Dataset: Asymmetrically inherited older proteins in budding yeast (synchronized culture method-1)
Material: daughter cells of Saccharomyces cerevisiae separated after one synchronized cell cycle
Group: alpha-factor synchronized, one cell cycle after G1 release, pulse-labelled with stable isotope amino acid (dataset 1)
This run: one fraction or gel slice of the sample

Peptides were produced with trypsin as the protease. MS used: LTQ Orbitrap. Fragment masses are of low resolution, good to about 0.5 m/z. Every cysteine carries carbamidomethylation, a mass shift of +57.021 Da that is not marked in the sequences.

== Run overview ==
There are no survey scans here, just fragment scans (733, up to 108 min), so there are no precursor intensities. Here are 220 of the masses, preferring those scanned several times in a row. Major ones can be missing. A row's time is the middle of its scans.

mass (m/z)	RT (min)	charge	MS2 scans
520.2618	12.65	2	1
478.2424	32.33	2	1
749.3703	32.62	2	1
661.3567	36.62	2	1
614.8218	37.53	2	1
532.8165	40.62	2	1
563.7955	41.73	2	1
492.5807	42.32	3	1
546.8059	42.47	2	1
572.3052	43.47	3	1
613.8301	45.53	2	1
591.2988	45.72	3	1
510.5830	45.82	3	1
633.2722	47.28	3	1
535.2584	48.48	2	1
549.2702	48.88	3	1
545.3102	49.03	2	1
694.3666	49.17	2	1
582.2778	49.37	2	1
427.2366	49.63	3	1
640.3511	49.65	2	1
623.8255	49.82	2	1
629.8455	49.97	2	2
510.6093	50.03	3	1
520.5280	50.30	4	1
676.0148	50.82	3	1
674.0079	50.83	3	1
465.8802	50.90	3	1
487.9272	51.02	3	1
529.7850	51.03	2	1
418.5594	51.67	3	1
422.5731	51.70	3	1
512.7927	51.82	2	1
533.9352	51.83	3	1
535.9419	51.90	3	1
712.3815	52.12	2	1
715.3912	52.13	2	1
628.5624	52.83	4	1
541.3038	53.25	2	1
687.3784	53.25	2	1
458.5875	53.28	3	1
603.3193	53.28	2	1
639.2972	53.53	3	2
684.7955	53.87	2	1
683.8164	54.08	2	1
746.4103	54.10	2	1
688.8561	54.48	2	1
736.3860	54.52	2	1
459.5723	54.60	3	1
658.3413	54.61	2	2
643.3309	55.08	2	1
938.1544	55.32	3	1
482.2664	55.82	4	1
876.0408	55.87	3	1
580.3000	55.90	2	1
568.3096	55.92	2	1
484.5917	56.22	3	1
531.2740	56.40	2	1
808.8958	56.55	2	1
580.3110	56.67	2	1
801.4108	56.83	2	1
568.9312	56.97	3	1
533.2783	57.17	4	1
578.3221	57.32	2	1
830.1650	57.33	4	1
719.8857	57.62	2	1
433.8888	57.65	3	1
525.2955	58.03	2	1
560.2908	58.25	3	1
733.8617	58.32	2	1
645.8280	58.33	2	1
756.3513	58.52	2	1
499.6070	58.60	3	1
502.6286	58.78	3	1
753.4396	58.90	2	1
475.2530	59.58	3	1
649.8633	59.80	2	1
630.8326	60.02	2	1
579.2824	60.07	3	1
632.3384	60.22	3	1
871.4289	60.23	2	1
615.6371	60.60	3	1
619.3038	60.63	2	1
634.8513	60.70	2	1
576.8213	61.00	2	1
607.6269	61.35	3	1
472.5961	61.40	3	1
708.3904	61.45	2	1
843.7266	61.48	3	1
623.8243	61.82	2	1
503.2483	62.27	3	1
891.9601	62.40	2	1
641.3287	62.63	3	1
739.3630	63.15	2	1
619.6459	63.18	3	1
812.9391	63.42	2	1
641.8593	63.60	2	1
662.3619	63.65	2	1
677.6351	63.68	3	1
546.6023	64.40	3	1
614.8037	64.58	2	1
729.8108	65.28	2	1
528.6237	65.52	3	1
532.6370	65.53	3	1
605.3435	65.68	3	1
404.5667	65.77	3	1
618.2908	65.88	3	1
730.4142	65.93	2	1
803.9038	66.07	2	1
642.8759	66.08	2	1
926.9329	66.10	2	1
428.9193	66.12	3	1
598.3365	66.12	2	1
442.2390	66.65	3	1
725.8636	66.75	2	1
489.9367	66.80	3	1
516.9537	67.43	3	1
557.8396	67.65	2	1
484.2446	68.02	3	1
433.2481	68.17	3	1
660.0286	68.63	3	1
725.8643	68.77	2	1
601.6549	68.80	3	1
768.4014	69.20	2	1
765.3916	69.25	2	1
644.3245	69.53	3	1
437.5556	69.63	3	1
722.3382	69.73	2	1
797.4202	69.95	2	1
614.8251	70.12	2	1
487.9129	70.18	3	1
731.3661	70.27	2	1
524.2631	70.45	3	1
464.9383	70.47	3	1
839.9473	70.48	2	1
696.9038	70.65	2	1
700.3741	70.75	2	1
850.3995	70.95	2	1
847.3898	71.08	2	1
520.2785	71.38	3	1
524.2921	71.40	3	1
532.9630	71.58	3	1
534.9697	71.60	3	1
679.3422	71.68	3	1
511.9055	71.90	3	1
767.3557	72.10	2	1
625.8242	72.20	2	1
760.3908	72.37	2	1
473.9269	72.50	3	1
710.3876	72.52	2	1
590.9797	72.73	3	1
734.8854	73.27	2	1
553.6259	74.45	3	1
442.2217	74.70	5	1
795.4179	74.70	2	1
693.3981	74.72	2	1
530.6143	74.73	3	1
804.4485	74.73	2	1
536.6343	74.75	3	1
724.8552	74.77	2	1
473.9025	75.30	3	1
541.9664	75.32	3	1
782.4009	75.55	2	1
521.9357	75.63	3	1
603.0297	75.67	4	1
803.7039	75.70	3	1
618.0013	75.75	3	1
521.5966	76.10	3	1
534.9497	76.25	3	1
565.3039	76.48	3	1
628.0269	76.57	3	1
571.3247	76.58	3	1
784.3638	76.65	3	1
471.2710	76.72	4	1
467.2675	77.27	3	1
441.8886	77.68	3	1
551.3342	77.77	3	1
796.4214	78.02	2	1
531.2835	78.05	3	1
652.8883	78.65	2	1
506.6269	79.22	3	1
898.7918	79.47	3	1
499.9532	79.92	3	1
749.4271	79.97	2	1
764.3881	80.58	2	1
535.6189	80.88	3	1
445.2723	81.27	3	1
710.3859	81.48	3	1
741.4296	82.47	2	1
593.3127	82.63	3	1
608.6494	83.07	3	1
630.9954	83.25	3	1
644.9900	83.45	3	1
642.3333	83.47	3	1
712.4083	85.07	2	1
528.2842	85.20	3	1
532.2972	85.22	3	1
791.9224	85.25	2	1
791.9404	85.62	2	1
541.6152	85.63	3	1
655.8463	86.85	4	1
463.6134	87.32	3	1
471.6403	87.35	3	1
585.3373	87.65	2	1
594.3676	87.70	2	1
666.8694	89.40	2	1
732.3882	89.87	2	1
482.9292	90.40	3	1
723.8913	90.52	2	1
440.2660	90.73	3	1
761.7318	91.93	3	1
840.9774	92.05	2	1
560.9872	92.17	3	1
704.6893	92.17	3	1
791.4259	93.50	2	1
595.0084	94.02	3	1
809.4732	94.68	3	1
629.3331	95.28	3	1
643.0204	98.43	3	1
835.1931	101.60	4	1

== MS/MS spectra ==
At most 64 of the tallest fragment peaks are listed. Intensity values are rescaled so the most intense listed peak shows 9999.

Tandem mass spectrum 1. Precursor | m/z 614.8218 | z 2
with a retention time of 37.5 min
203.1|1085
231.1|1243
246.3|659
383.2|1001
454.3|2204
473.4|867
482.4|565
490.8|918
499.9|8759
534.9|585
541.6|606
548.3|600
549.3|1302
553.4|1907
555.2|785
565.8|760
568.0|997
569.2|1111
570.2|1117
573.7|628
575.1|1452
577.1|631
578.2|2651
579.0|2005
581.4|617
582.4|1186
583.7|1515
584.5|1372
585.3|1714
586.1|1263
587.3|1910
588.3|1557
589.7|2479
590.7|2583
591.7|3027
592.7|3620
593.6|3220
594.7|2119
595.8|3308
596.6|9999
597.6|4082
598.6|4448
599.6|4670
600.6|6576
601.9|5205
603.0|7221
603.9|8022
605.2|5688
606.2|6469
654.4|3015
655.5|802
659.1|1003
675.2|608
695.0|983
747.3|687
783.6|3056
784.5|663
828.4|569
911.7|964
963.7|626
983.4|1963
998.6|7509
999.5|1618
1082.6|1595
Peaks accounted for: 246.3 = y2 +VK | 383.2 = y3 +H | 454.3 = y4 +A | 553.4 = y5 +V | 654.4 = y6 +T | 783.6 = y7 +E | 911.7 = y8 +Q | 998.6 = y9 +S | 499.9 = y9^2 | 549.3 = y10^2 +V | 231.1 = b2 +MV | 983.4 = b9 | 1082.6 = b10 +V | 490.8 = y9-H2O^2 | 828.4 = b8-H2O | 203.1 = a2 | 606.2 = precursor-H2O^2 | 655.5 = y6+i | 784.5 = y7+i | 999.5 = y9+i
Best hit: MVSQETVAHVK
Confidence: 99%
Other possibilities: none found
Protein: Glutaredoxin-2 (GRX2, P17695)

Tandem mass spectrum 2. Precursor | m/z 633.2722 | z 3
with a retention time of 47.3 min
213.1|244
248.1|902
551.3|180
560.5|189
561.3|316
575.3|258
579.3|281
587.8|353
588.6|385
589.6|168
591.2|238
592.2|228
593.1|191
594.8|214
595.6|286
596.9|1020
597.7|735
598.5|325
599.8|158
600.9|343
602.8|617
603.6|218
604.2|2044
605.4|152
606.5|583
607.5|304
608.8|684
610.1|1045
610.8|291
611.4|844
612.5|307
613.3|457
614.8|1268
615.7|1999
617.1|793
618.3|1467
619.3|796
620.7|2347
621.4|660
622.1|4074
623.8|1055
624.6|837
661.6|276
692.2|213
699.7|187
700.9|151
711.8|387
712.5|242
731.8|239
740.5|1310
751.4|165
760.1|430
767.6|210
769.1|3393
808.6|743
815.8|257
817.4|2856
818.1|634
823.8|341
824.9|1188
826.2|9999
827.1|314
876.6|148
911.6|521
Peaks accounted for: 911.6 = y7 | 575.3 = y9^2 +HT | 711.8 = y12^2 +TDG | 740.5 = y13^2 +G | 769.1 = y14^2 +G | 826.2 = y15^2 +N | 248.1 = b2 +SC | 692.2 = b7 | 602.8 = b12^2 | 604.2 = y10^2 or y16^3 | 817.4 = y15-NH3^2 or y15-H2O^2
Best hit: SCNGGTDGHTCGLNWQK(+6.02)
Confidence: 99%
Other possibilities: none found
Protein: Mannan endo-1,6-alpha-mannosidase DFG5 (DFG5, Q05031)

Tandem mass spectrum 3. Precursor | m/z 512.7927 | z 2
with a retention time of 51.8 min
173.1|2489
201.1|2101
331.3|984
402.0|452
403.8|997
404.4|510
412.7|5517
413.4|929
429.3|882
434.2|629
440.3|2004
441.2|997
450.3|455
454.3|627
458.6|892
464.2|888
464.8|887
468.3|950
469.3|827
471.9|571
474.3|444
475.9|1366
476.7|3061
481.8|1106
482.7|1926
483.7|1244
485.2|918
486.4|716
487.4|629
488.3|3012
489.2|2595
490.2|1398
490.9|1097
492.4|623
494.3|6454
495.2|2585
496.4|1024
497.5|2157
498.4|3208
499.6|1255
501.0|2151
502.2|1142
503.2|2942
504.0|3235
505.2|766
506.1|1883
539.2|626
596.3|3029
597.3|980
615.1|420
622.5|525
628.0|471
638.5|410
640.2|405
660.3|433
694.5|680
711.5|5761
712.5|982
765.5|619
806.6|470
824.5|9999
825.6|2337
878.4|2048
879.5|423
Peaks accounted for: 331.3 = y3 +ALK | 468.3 = y4 +H | 596.3 = y6 +GA | 711.5 = y7 +D | 824.5 = y8 +I | 412.7 = y8^2 | 201.1 = b2 +SI | 429.3 = b4 +ID | 765.5 = b8 | 878.4 = b9 +L | 450.3 = y4-H2O | 806.6 = y8-H2O | 173.1 = a2 | 504.0 = precursor-H2O^2 | 597.3 = y6+i | 712.5 = y7+i | 825.6 = y8+i | 879.5 = b9+i
Best hit: SIIDGAHALK
Confidence: 99%
Other possibilities: none found
Protein: Altered inheritance of mitochondria protein 6 (AIM6, Q07716)

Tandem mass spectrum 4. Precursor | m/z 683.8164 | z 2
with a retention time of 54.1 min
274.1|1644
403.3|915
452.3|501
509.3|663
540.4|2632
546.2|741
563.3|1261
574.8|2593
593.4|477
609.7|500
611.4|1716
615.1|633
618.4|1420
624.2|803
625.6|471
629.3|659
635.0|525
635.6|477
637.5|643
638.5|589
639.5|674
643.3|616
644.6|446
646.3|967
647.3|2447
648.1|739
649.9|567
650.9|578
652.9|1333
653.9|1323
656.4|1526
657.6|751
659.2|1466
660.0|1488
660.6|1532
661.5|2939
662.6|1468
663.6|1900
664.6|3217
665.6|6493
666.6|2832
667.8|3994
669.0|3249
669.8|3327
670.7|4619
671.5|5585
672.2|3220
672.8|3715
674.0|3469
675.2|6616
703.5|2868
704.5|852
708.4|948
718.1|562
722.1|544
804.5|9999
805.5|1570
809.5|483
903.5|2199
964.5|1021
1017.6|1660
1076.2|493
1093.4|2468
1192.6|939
Peaks accounted for: 274.1 = y2 +VR | 403.3 = y3 +E | 540.4 = y4 +H | 703.5 = y5 +Y | 804.5 = y6 +T | 903.5 = y7 +V | 452.3 = y7^2 | 1017.6 = y8 +N | 509.3 = y8^2 | 574.8 = y9^2 +M | 618.4 = y10^2 +S | 563.3 = b5 | 964.5 = b8 +TYH | 1093.4 = b9 +E | 1192.6 = b10 +V | 546.2 = b5-NH3 | 646.3 = b6-H2O | 647.3 = b6-NH3 | 809.5 = b7-H2O | 675.2 = precursor-H2O^2 | 648.1 = b6-NH3+i | 704.5 = y5+i | 805.5 = y6+i
Best hit: MSMNVTYHEVR
Confidence: 99%
Other possibilities: none found
Protein: Translation initiation factor eIF2B subunit epsilon (GCD6, P32501)

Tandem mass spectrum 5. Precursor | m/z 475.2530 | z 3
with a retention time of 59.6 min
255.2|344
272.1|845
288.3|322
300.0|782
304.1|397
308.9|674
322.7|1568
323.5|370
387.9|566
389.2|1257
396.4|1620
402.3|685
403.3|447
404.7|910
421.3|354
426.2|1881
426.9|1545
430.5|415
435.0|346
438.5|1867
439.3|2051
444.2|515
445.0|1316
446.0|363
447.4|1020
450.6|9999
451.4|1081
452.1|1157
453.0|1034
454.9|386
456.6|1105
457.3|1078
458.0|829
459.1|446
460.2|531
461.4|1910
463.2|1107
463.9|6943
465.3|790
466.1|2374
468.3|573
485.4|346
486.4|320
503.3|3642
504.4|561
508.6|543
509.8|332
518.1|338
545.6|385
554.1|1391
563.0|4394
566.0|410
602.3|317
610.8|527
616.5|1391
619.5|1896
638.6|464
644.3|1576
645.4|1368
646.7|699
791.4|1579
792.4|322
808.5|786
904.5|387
Peaks accounted for: 288.3 = y2 +LR | 389.2 = y3 +T | 503.3 = y4 +N | 616.5 = y5 +I | 563.0 = y10^2 | 619.5 = y11^2 +L | 300.0 = b2 +WL | 808.5 = b7 | 404.7 = b7^2 | 461.4 = b8^2 +I | 485.4 = y4-H2O | 272.1 = a2 | 504.4 = y4+i
Best hit: WLAHNGEINTLR
Confidence: 99%
Other possibilities: none found
Protein: Glutamate synthase [NADH] (GLT1, Q12680)

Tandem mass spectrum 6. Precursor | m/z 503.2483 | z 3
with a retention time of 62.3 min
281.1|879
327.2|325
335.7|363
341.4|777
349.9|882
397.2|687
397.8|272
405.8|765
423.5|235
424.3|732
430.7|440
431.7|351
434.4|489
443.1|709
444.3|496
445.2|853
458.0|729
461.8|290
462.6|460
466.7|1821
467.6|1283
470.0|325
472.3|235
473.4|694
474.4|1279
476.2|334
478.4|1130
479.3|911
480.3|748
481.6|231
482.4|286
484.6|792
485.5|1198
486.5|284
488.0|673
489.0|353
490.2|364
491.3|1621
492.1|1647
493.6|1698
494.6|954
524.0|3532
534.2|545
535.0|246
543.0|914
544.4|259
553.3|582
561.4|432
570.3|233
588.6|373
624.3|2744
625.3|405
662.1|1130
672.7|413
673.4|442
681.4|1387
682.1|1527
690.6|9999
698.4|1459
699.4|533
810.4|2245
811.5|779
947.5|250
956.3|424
Peaks accounted for: 424.3 = y3 +YNK | 553.3 = y4 +E | 624.3 = y5 +A | 810.4 = y6 +W | 405.8 = y6^2 | 947.5 = y7 +H | 474.4 = y7^2 | 524.0 = y8^2 +V | 662.1 = y10^2 +FE | 690.6 = y11^2 +G | 561.4 = b5 | 281.1 = b5^2 | 698.4 = b6 +H | 478.4 = b8^2 +WA | 543.0 = b9^2 +E | 445.2 = b4-NH3 | 349.9 = b6^2 or y8^3 | 681.4 = b11^2 or y11-H2O^2 | 625.3 = y5+i | 699.4 = b6+i | 811.5 = y6+i
Best hit: KGFEVHWAEYNK
Confidence: 99%
Other possibilities: none found
Protein: ATP-dependent 6-phosphofructokinase subunit alpha (PFK1, P16861)

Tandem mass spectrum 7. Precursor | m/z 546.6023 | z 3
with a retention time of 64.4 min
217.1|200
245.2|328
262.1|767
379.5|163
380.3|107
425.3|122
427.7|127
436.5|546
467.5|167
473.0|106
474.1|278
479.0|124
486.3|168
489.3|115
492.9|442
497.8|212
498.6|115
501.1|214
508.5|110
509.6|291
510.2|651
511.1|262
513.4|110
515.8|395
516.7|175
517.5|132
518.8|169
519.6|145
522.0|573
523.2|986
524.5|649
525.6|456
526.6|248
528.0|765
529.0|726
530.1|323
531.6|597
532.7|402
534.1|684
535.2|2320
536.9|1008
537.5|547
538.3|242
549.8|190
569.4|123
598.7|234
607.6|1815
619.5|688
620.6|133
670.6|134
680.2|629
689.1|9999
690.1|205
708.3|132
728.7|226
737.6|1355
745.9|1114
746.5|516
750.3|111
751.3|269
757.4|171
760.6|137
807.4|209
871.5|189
Peaks accounted for: 436.5 = y8^2 | 492.9 = y9^2 +L | 607.6 = y11^2 +DN | 689.1 = y12^2 +Y | 745.9 = y13^2 +N | 262.1 = b2 +FN | 535.2 = b9^2 | 523.2 = b4-NH3 | 737.6 = b13-H2O^2 or y13-NH3^2
Best hit: FNYDNLNSTHLTAK
Confidence: 99%
Other possibilities: none found
Protein: Protein PSP1 (PSP1, P50896)

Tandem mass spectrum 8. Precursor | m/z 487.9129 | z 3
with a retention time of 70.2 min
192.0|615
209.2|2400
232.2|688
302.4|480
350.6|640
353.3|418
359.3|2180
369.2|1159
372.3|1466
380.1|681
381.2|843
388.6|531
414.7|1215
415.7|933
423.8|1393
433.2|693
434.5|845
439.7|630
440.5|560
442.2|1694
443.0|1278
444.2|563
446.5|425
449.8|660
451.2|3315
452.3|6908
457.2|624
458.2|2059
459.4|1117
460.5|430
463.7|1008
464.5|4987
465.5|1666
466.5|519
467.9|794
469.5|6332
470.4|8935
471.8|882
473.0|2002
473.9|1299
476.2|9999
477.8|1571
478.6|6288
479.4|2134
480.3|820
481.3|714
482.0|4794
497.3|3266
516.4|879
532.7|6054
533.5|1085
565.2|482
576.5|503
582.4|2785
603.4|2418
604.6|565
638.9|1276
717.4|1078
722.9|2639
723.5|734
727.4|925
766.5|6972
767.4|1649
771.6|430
Peaks accounted for: 232.2 = y2 +GR | 369.2 = y3 +H | 516.4 = y4 +F | 603.4 = y5 +S | 717.4 = y6 +N | 359.3 = y6^2 | 423.8 = y7^2 +E | 497.3 = y8^2 +F | 532.7 = y9^2 +A | 582.4 = y10^2 +V | 638.9 = y11^2 +I | 469.5 = b5 | 381.2 = b4-NH3 | 451.2 = b5-H2O | 452.3 = b5-NH3 | 727.4 = b7-H2O | 482.0 = precursor-H2O^3 | 604.6 = y5+i
Best hit: QGIVAFENSFHGR
Confidence: 99%
Other possibilities: none found
Protein: Acetylornithine aminotransferase, mitochondrial (ARG8, P18544)

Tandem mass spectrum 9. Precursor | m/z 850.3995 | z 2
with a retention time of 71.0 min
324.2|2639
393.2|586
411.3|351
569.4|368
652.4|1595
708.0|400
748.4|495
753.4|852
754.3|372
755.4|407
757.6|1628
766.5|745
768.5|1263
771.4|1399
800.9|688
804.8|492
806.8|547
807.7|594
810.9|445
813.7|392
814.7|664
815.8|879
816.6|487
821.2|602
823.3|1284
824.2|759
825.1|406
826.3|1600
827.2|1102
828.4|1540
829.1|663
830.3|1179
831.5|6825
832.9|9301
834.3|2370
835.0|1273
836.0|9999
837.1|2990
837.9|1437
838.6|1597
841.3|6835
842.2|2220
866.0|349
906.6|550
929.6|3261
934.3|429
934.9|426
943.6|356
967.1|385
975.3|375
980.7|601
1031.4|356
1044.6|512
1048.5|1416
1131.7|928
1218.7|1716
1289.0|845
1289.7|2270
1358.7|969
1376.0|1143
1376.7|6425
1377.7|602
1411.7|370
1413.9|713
Peaks accounted for: 652.4 = y5 | 766.5 = y6 +N | 929.6 = y7 +Y | 1044.6 = y8 +D | 1131.7 = y9 +S | 1218.7 = y10 +S | 1289.7 = y11 +A | 1376.7 = y12 +S | 757.6 = y13^2 +H | 324.2 = b2 +WH | 411.3 = b3 +S | 569.4 = b5 +AS | 771.4 = b7 +SD | 1048.5 = b9 +YN | 1358.7 = y12-H2O | 393.2 = b3-H2O | 753.4 = b7-H2O | 1031.4 = b9-NH3 | 841.3 = precursor-H2O^2 | 754.3 = b7-H2O+i
Best hit: WHSASSDYNPFLNR(+6.02)
Confidence: 99%
Other possibilities: none found
Protein: Very-long-chain enoyl-CoA reductase (TSC13, Q99190)

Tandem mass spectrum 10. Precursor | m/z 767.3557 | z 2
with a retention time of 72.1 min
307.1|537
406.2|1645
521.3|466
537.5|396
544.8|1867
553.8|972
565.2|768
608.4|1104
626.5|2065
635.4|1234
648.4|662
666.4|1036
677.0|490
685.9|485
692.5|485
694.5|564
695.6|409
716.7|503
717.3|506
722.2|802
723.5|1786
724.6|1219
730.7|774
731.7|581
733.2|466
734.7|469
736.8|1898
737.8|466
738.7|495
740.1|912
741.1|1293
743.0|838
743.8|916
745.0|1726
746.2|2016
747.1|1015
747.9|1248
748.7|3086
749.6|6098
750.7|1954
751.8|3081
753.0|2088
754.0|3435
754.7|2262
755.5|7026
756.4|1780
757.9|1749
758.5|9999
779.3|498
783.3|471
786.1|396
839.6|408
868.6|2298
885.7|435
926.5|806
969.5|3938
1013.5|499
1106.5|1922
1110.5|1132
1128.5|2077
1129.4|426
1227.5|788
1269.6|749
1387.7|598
Peaks accounted for: 307.1 = y2 +CK | 406.2 = y3 +V | 521.3 = y4 +D | 608.4 = y5 +S | 755.5 = y6 +F | 868.6 = y7 +I | 969.5 = y8 +T | 1106.5 = y9 +H | 553.8 = y9^2 | 1269.6 = y10 +Y | 635.4 = y10^2 | 685.9 = y11^2 +T | 565.2 = b4 | 666.4 = b5 +T | 779.3 = b6 +I | 926.5 = b7 +F | 1013.5 = b8 +S | 1128.5 = b9 +D | 1227.5 = b10 +V | 1387.7 = b11 +C | 544.8 = y9-H2O^2 | 626.5 = y10-H2O^2 | 648.4 = b5-H2O | 1110.5 = b9-H2O | 758.5 = precursor-H2O^2 | 756.4 = y6+i | 1129.4 = b9+i
Best hit: YTYHTIFSDVCK
Confidence: 99%
Other possibilities: none found
Protein: Nucleoporin NDC1 (NDC1, P32500)

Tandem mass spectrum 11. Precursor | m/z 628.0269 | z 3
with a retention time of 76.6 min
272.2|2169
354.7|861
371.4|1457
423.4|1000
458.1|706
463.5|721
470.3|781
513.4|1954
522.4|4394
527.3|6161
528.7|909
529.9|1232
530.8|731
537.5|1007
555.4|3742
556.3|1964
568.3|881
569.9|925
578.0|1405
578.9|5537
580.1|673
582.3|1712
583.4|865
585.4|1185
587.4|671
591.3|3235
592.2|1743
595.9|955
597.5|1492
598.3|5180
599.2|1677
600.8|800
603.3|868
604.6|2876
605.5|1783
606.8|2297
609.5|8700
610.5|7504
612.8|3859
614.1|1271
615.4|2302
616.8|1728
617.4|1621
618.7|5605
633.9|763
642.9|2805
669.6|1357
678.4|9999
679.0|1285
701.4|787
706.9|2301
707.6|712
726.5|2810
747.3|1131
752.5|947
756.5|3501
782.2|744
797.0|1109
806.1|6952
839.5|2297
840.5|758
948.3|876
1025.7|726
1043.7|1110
Peaks accounted for: 272.2 = y2 +PR | 371.4 = y3 +V | 470.3 = y4 +V | 527.3 = y5 +G | 598.3 = y6 +A | 726.5 = y7 +Q | 839.5 = y8 +I | 617.4 = b5 | 1043.7 = b9 | 522.4 = b9^2 | 578.9 = b10^2 +I | 642.9 = b11^2 +Q | 678.4 = b12^2 +A | 706.9 = b13^2 +G | 756.5 = b14^2 +V | 806.1 = b15^2 +V | 1025.7 = b9-H2O | 513.4 = b9-H2O^2 | 669.6 = b12-H2O^2 | 797.0 = b15-H2O^2 | 423.4 = b7^2 or b3 | 599.2 = y6+i | 840.5 = y8+i
Best hit: EHRPPIDVVIQAGVVPR
Confidence: 99%
Other possibilities: none found
Protein: Importin subunit alpha (SRP1, Q02821)

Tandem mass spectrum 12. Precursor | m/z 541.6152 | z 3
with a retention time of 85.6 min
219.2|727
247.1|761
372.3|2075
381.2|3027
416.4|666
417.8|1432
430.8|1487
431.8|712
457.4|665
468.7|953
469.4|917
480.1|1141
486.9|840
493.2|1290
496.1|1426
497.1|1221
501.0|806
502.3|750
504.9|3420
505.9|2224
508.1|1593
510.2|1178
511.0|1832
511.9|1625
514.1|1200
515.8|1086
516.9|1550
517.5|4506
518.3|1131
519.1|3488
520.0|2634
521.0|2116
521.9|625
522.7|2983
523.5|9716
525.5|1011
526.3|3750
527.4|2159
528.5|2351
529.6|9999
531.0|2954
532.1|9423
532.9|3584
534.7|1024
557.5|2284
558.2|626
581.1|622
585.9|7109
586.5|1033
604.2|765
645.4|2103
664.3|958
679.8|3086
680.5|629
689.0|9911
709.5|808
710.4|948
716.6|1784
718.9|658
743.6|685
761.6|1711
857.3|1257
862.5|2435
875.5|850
Peaks accounted for: 416.4 = y3 +LQR | 517.5 = y4 +T | 664.3 = y5 +F | 761.6 = y6 +P | 381.2 = y6^2 | 645.4 = y10^2 | 430.8 = y10^3 | 689.0 = y11^2 +S | 247.1 = b2 +FV | 862.5 = b7 | 604.2 = b10^2 +PFT | 219.2 = a2
Best hit: FVSYHDLPFTLQR
Confidence: 99%
Other possibilities: none found
Protein: Nonsense-mediated mRNA decay protein 5 (NMD5, P46970)

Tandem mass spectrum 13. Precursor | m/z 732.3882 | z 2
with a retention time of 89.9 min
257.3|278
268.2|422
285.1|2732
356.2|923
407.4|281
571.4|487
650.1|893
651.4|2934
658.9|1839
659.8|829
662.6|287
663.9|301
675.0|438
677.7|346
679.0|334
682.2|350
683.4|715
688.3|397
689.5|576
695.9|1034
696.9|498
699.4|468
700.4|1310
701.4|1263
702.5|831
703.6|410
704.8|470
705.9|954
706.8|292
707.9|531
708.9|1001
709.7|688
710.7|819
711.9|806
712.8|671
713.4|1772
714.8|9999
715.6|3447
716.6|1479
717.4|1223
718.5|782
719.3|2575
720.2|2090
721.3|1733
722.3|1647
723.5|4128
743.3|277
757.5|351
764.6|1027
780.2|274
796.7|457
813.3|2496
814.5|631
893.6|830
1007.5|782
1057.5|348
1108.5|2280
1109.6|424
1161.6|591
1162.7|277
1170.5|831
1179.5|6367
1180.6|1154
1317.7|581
Peaks accounted for: 651.4 = y5 | 764.6 = y6 +L | 893.6 = y7 +E | 1007.5 = y8 +N | 1108.5 = y9 +T | 1179.5 = y10 +A | 658.9 = y11^2 +H | 285.1 = b2 +FH | 356.2 = b3 +A | 571.4 = b5 +TN | 700.4 = b6 +E | 813.3 = b7 +L | 1057.5 = b9 +PF | 1170.5 = b10 +L | 1317.7 = b11 +F | 1161.6 = y10-H2O | 682.2 = b6-H2O | 683.4 = b6-NH3 | 257.3 = a2 | 723.5 = precursor-H2O^2 | 1109.6 = y9+i | 1180.6 = y10+i
Best hit: FHATNELPFLFK
Confidence: 99%
Other possibilities: none found
Protein: Mannose-6-phosphate isomerase (PMI40, P29952)

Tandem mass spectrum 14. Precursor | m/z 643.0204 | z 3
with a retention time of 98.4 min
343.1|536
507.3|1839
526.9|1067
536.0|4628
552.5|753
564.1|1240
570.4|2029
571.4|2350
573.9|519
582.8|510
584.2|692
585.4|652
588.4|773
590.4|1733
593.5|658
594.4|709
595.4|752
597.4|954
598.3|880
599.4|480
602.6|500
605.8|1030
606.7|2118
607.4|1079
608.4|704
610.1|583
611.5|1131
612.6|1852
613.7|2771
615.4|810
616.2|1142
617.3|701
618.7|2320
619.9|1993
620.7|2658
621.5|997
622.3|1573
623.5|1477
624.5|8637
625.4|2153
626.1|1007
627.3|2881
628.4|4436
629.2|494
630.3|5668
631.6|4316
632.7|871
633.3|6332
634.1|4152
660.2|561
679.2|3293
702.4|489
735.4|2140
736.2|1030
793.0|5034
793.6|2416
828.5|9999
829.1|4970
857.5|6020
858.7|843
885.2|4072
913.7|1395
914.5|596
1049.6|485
Peaks accounted for: 857.5 = y7 | 507.3 = y8^2 +R | 564.1 = y9^2 +L | 613.7 = y10^2 +V | 679.2 = y11^2 +M | 735.4 = y12^2 +L | 793.0 = y13^2 +D | 828.5 = y14^2 +A | 885.2 = y15^2 +L | 590.4 = y15^3 | 913.7 = y16^2 +G | 343.1 = b4 | 571.4 = b6 +DL | 702.4 = b7 +M | 536.0 = b10^2 +VLR | 526.9 = b10-H2O^2 | 858.7 = y7+i
Best hit: TGLADLMVLRPSIFHEK
Confidence: 99%
Other possibilities: none found
Protein: Glucose-signaling factor 2 (GSF2, Q04697)

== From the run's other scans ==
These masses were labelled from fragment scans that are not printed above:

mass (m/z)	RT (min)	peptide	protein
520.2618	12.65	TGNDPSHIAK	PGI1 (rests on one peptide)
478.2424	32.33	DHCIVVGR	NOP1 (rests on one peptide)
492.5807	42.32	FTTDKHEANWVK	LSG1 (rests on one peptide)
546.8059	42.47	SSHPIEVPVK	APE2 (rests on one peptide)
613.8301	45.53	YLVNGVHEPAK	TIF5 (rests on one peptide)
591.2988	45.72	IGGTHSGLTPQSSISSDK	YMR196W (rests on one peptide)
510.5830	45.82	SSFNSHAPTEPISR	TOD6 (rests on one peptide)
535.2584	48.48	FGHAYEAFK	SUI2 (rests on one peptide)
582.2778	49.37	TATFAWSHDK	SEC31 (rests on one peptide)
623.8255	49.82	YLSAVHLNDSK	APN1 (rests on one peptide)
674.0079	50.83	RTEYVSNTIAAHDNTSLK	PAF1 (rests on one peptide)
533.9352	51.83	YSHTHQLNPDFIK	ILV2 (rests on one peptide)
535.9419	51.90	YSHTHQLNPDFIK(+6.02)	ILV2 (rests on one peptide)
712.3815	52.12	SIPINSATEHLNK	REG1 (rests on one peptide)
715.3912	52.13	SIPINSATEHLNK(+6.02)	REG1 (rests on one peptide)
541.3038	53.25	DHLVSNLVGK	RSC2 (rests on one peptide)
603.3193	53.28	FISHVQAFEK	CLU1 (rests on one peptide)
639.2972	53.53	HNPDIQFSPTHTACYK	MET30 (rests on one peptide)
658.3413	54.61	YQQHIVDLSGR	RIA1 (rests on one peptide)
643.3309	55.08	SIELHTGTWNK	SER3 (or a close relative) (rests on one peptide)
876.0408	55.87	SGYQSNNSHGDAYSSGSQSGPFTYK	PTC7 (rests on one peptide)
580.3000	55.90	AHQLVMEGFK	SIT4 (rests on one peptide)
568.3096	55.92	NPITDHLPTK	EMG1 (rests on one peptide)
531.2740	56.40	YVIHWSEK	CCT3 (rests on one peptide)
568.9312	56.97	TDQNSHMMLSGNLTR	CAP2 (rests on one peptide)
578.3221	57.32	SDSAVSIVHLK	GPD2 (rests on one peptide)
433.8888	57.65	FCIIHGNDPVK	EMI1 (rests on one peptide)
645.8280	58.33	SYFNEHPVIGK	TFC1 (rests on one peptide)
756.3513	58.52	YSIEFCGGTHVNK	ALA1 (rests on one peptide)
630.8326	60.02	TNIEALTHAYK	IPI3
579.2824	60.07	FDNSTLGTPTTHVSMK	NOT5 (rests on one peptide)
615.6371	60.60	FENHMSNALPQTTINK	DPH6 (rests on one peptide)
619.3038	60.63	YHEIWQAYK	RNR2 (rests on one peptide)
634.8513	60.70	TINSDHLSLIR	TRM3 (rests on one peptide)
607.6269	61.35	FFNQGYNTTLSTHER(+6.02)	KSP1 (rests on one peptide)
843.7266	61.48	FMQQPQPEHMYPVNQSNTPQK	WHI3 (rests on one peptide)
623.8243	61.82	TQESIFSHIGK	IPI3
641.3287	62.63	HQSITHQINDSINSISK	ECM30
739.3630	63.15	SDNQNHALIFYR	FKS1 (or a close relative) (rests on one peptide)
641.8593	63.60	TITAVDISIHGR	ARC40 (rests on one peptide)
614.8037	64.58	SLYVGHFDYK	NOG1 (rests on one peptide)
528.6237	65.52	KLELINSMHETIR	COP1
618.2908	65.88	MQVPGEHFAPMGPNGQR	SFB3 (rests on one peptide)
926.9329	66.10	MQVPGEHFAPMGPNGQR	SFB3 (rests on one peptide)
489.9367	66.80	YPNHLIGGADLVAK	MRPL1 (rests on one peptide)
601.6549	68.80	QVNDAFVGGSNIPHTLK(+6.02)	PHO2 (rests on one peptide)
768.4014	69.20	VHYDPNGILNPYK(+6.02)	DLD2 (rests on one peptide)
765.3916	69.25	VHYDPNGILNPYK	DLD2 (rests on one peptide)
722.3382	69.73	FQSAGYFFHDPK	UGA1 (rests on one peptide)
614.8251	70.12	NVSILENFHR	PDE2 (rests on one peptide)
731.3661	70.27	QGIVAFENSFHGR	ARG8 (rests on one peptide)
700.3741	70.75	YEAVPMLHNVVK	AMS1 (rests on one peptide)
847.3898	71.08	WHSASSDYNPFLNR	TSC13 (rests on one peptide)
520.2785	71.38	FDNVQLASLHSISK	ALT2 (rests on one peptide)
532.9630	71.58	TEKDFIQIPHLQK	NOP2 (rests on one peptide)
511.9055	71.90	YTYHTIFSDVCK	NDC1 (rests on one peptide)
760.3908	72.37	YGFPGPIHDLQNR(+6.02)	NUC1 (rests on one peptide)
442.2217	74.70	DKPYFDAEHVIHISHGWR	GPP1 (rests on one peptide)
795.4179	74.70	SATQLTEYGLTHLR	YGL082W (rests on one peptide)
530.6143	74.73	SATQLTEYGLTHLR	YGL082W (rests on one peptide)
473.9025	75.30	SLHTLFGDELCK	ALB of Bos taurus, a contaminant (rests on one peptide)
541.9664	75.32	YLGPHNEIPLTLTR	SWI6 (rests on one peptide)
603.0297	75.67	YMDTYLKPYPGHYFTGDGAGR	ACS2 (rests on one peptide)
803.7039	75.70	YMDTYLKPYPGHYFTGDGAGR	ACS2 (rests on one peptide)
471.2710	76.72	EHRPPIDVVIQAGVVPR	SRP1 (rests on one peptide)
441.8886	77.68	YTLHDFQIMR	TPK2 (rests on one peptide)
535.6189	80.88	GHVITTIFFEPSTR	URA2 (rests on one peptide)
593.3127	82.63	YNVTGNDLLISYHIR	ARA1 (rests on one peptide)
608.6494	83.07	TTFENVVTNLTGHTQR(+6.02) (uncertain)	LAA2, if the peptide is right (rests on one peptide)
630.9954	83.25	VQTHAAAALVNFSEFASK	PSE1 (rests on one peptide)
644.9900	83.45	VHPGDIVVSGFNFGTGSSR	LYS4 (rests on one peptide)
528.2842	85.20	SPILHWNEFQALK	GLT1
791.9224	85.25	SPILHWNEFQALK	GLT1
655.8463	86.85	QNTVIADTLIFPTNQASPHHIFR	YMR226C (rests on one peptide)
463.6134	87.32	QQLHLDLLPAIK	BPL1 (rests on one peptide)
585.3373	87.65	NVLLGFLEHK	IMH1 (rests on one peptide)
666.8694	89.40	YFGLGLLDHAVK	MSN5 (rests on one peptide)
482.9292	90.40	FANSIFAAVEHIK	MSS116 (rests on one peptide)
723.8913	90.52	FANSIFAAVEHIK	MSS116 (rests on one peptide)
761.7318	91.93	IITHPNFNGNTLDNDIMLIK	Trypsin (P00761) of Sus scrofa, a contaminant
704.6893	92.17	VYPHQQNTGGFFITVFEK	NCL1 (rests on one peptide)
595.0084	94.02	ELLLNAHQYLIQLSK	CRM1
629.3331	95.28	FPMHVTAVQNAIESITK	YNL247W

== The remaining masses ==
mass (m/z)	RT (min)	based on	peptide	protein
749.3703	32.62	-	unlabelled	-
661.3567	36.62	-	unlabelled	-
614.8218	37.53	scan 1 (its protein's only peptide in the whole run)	MVSQETVAHVK	GRX2 (rests on one peptide)
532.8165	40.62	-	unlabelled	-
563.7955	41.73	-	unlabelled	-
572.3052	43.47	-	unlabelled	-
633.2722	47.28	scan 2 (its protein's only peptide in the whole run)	SCNGGTDGHTCGLNWQK(+6.02)	DFG5 (rests on one peptide)
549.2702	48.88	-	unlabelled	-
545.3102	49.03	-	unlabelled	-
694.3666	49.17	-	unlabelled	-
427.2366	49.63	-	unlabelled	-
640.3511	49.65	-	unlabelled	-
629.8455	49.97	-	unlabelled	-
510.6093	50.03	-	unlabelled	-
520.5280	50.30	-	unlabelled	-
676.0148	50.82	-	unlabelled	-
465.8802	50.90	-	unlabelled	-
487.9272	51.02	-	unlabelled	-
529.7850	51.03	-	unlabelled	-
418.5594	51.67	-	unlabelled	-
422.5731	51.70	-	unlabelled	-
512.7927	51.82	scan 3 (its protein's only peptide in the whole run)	SIIDGAHALK	AIM6 (rests on one peptide)
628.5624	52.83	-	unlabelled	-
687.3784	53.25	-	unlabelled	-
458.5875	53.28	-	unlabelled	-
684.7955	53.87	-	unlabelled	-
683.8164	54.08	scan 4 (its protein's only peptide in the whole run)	MSMNVTYHEVR	GCD6 (rests on one peptide)
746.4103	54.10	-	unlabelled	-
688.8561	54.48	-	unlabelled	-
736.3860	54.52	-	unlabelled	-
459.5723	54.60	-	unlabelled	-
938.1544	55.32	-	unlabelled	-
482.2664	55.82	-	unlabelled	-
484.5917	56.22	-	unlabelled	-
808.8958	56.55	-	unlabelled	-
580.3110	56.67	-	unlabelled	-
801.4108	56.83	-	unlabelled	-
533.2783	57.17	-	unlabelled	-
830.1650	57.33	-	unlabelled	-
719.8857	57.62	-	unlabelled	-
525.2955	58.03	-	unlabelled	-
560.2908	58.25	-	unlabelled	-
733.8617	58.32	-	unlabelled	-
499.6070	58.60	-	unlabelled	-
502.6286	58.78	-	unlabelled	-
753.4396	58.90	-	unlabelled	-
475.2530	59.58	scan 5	WLAHNGEINTLR	GLT1
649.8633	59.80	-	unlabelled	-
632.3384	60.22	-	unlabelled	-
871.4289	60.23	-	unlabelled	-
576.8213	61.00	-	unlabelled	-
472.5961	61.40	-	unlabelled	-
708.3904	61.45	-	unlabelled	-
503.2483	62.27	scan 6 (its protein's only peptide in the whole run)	KGFEVHWAEYNK	PFK1 (rests on one peptide)
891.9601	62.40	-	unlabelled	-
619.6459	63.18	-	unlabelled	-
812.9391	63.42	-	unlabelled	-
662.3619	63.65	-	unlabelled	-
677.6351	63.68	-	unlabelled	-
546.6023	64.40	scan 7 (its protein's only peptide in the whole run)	FNYDNLNSTHLTAK	PSP1 (rests on one peptide)
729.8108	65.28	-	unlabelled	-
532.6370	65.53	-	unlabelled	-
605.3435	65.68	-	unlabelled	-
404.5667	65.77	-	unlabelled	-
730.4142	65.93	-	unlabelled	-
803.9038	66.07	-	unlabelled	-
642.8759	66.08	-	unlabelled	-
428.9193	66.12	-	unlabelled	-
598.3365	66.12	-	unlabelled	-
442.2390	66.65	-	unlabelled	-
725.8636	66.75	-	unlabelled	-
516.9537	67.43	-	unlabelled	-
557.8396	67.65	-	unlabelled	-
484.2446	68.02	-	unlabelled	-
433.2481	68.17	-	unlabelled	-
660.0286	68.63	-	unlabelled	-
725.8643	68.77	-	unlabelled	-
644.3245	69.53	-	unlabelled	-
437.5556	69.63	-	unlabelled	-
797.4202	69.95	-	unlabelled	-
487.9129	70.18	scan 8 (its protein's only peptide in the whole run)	QGIVAFENSFHGR	ARG8 (rests on one peptide)
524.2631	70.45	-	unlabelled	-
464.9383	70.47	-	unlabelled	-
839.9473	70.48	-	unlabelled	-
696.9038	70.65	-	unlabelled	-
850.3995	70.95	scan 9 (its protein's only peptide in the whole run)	WHSASSDYNPFLNR(+6.02)	TSC13 (rests on one peptide)
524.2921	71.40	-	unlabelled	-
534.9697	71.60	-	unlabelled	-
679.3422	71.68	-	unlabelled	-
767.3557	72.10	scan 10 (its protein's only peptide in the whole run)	YTYHTIFSDVCK	NDC1 (rests on one peptide)
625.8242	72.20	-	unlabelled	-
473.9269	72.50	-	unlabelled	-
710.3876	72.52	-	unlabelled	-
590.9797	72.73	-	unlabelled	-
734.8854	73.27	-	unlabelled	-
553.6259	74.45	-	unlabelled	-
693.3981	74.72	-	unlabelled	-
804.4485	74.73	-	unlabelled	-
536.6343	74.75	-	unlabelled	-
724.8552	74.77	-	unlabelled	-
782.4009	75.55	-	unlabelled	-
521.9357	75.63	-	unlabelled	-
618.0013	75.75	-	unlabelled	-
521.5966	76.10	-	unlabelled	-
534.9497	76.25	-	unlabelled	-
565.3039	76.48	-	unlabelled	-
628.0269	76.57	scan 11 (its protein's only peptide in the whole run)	EHRPPIDVVIQAGVVPR	SRP1 (rests on one peptide)
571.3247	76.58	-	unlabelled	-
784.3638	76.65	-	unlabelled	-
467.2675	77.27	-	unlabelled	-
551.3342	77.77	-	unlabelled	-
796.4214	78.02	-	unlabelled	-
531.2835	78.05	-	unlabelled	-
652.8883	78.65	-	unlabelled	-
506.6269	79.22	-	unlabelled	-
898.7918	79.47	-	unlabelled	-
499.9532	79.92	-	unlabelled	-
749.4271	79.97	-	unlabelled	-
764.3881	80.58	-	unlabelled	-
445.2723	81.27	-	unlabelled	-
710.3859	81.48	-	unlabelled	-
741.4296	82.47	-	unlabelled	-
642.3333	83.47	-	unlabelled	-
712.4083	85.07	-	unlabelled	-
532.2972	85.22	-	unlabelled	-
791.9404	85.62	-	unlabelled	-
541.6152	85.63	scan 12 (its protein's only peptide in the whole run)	FVSYHDLPFTLQR	NMD5 (rests on one peptide)
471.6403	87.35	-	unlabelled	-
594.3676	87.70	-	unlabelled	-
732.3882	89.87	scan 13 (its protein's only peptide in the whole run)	FHATNELPFLFK	PMI40 (rests on one peptide)
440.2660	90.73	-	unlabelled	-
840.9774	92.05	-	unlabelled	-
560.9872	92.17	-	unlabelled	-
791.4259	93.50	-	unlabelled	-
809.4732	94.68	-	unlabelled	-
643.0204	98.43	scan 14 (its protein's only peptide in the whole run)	TGLADLMVLRPSIFHEK	GSF2 (rests on one peptide)
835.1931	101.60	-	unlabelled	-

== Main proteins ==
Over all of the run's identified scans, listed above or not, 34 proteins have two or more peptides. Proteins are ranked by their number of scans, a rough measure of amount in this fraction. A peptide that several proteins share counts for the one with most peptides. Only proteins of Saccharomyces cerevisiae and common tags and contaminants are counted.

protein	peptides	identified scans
Elongation factor 1-alpha (TEF1, P02994)	4	7
Phosphoglycerate kinase (PGK1, P00560)	2	6
V-type proton ATPase catalytic subunit A (VMA1, P17255)	3	5
Fatty acid synthase subunit beta (FAS1, P07149)	3	4
tRNA (guanine-N(7)-)-methyltransferase non-catalytic subunit TRM82 (TRM82, Q03774)	2	4
Fatty acid synthase subunit alpha (FAS2, P19097)	2	4
Oxalate--CoA ligase (PCS60, P38137)	2	4
Nucleolar protein 6 (NOP6, Q07623)	2	4
Glutamate synthase [NADH] (GLT1, Q12680)	2	4
General transcriptional corepressor TUP1 (TUP1, P16649)	2	4
Pre-rRNA-processing protein IPI3 (IPI3, P53877)	2	4
Elongation factor 2 (EFT1, P32324)	3	3
Heat shock protein SSA1 (SSA1, P10591) (or a close relative)	2	3
Cysteine--tRNA ligase (YNL247W, P53852)	2	3
Large ribosomal subunit protein uL6A (RPL9A, P05738) (or a close relative)	2	3
T-complex protein 1 subunit eta (CCT7, P42943)	2	3
5-methyltetrahydropteroyltriglutamate--homocysteine methyltransferase (MET6, P05694)	2	3
Large ribosomal subunit protein uL3 (RPL3, P14126)	2	3
Mitogen-activated protein kinase SLT2/MPK1 (SLT2, Q00772)	2	3
Methionine--tRNA ligase, cytoplasmic (MES1, P00958)	2	3
Coatomer subunit alpha (COP1, P53622)	2	2
Endoplasmic reticulum transmembrane helix translocase (SPF1, P39986)	2	2
NADPH-dependent aldehyde reductase ARI1 (ARI1, P53111)	2	2
ATP-dependent 6-phosphofructokinase subunit beta (PFK2, P16862)	2	2
Protein DOA1 (DOA1, P36037)	2	2
Golgi to ER traffic protein 4 (GET4, Q12125)	2	2
Pyruvate kinase 1 (CDC19, P00549)	2	2
Fructose-bisphosphate aldolase (FBA1, P14540)	2	2
Protein ECM30 (ECM30, Q06673)	2	2
Enolase 2 (ENO2, P00925)	2	2
Exportin-1 (CRM1, P30822)	2	2
Protein SCP160 (SCP160, P06105)	2	2
Trypsin (P00761, Sus scrofa), a common contaminant	2	2
Keratin, type II cytoskeletal 1 (KRT1, P04264, Homo sapiens), a common contaminant	2	2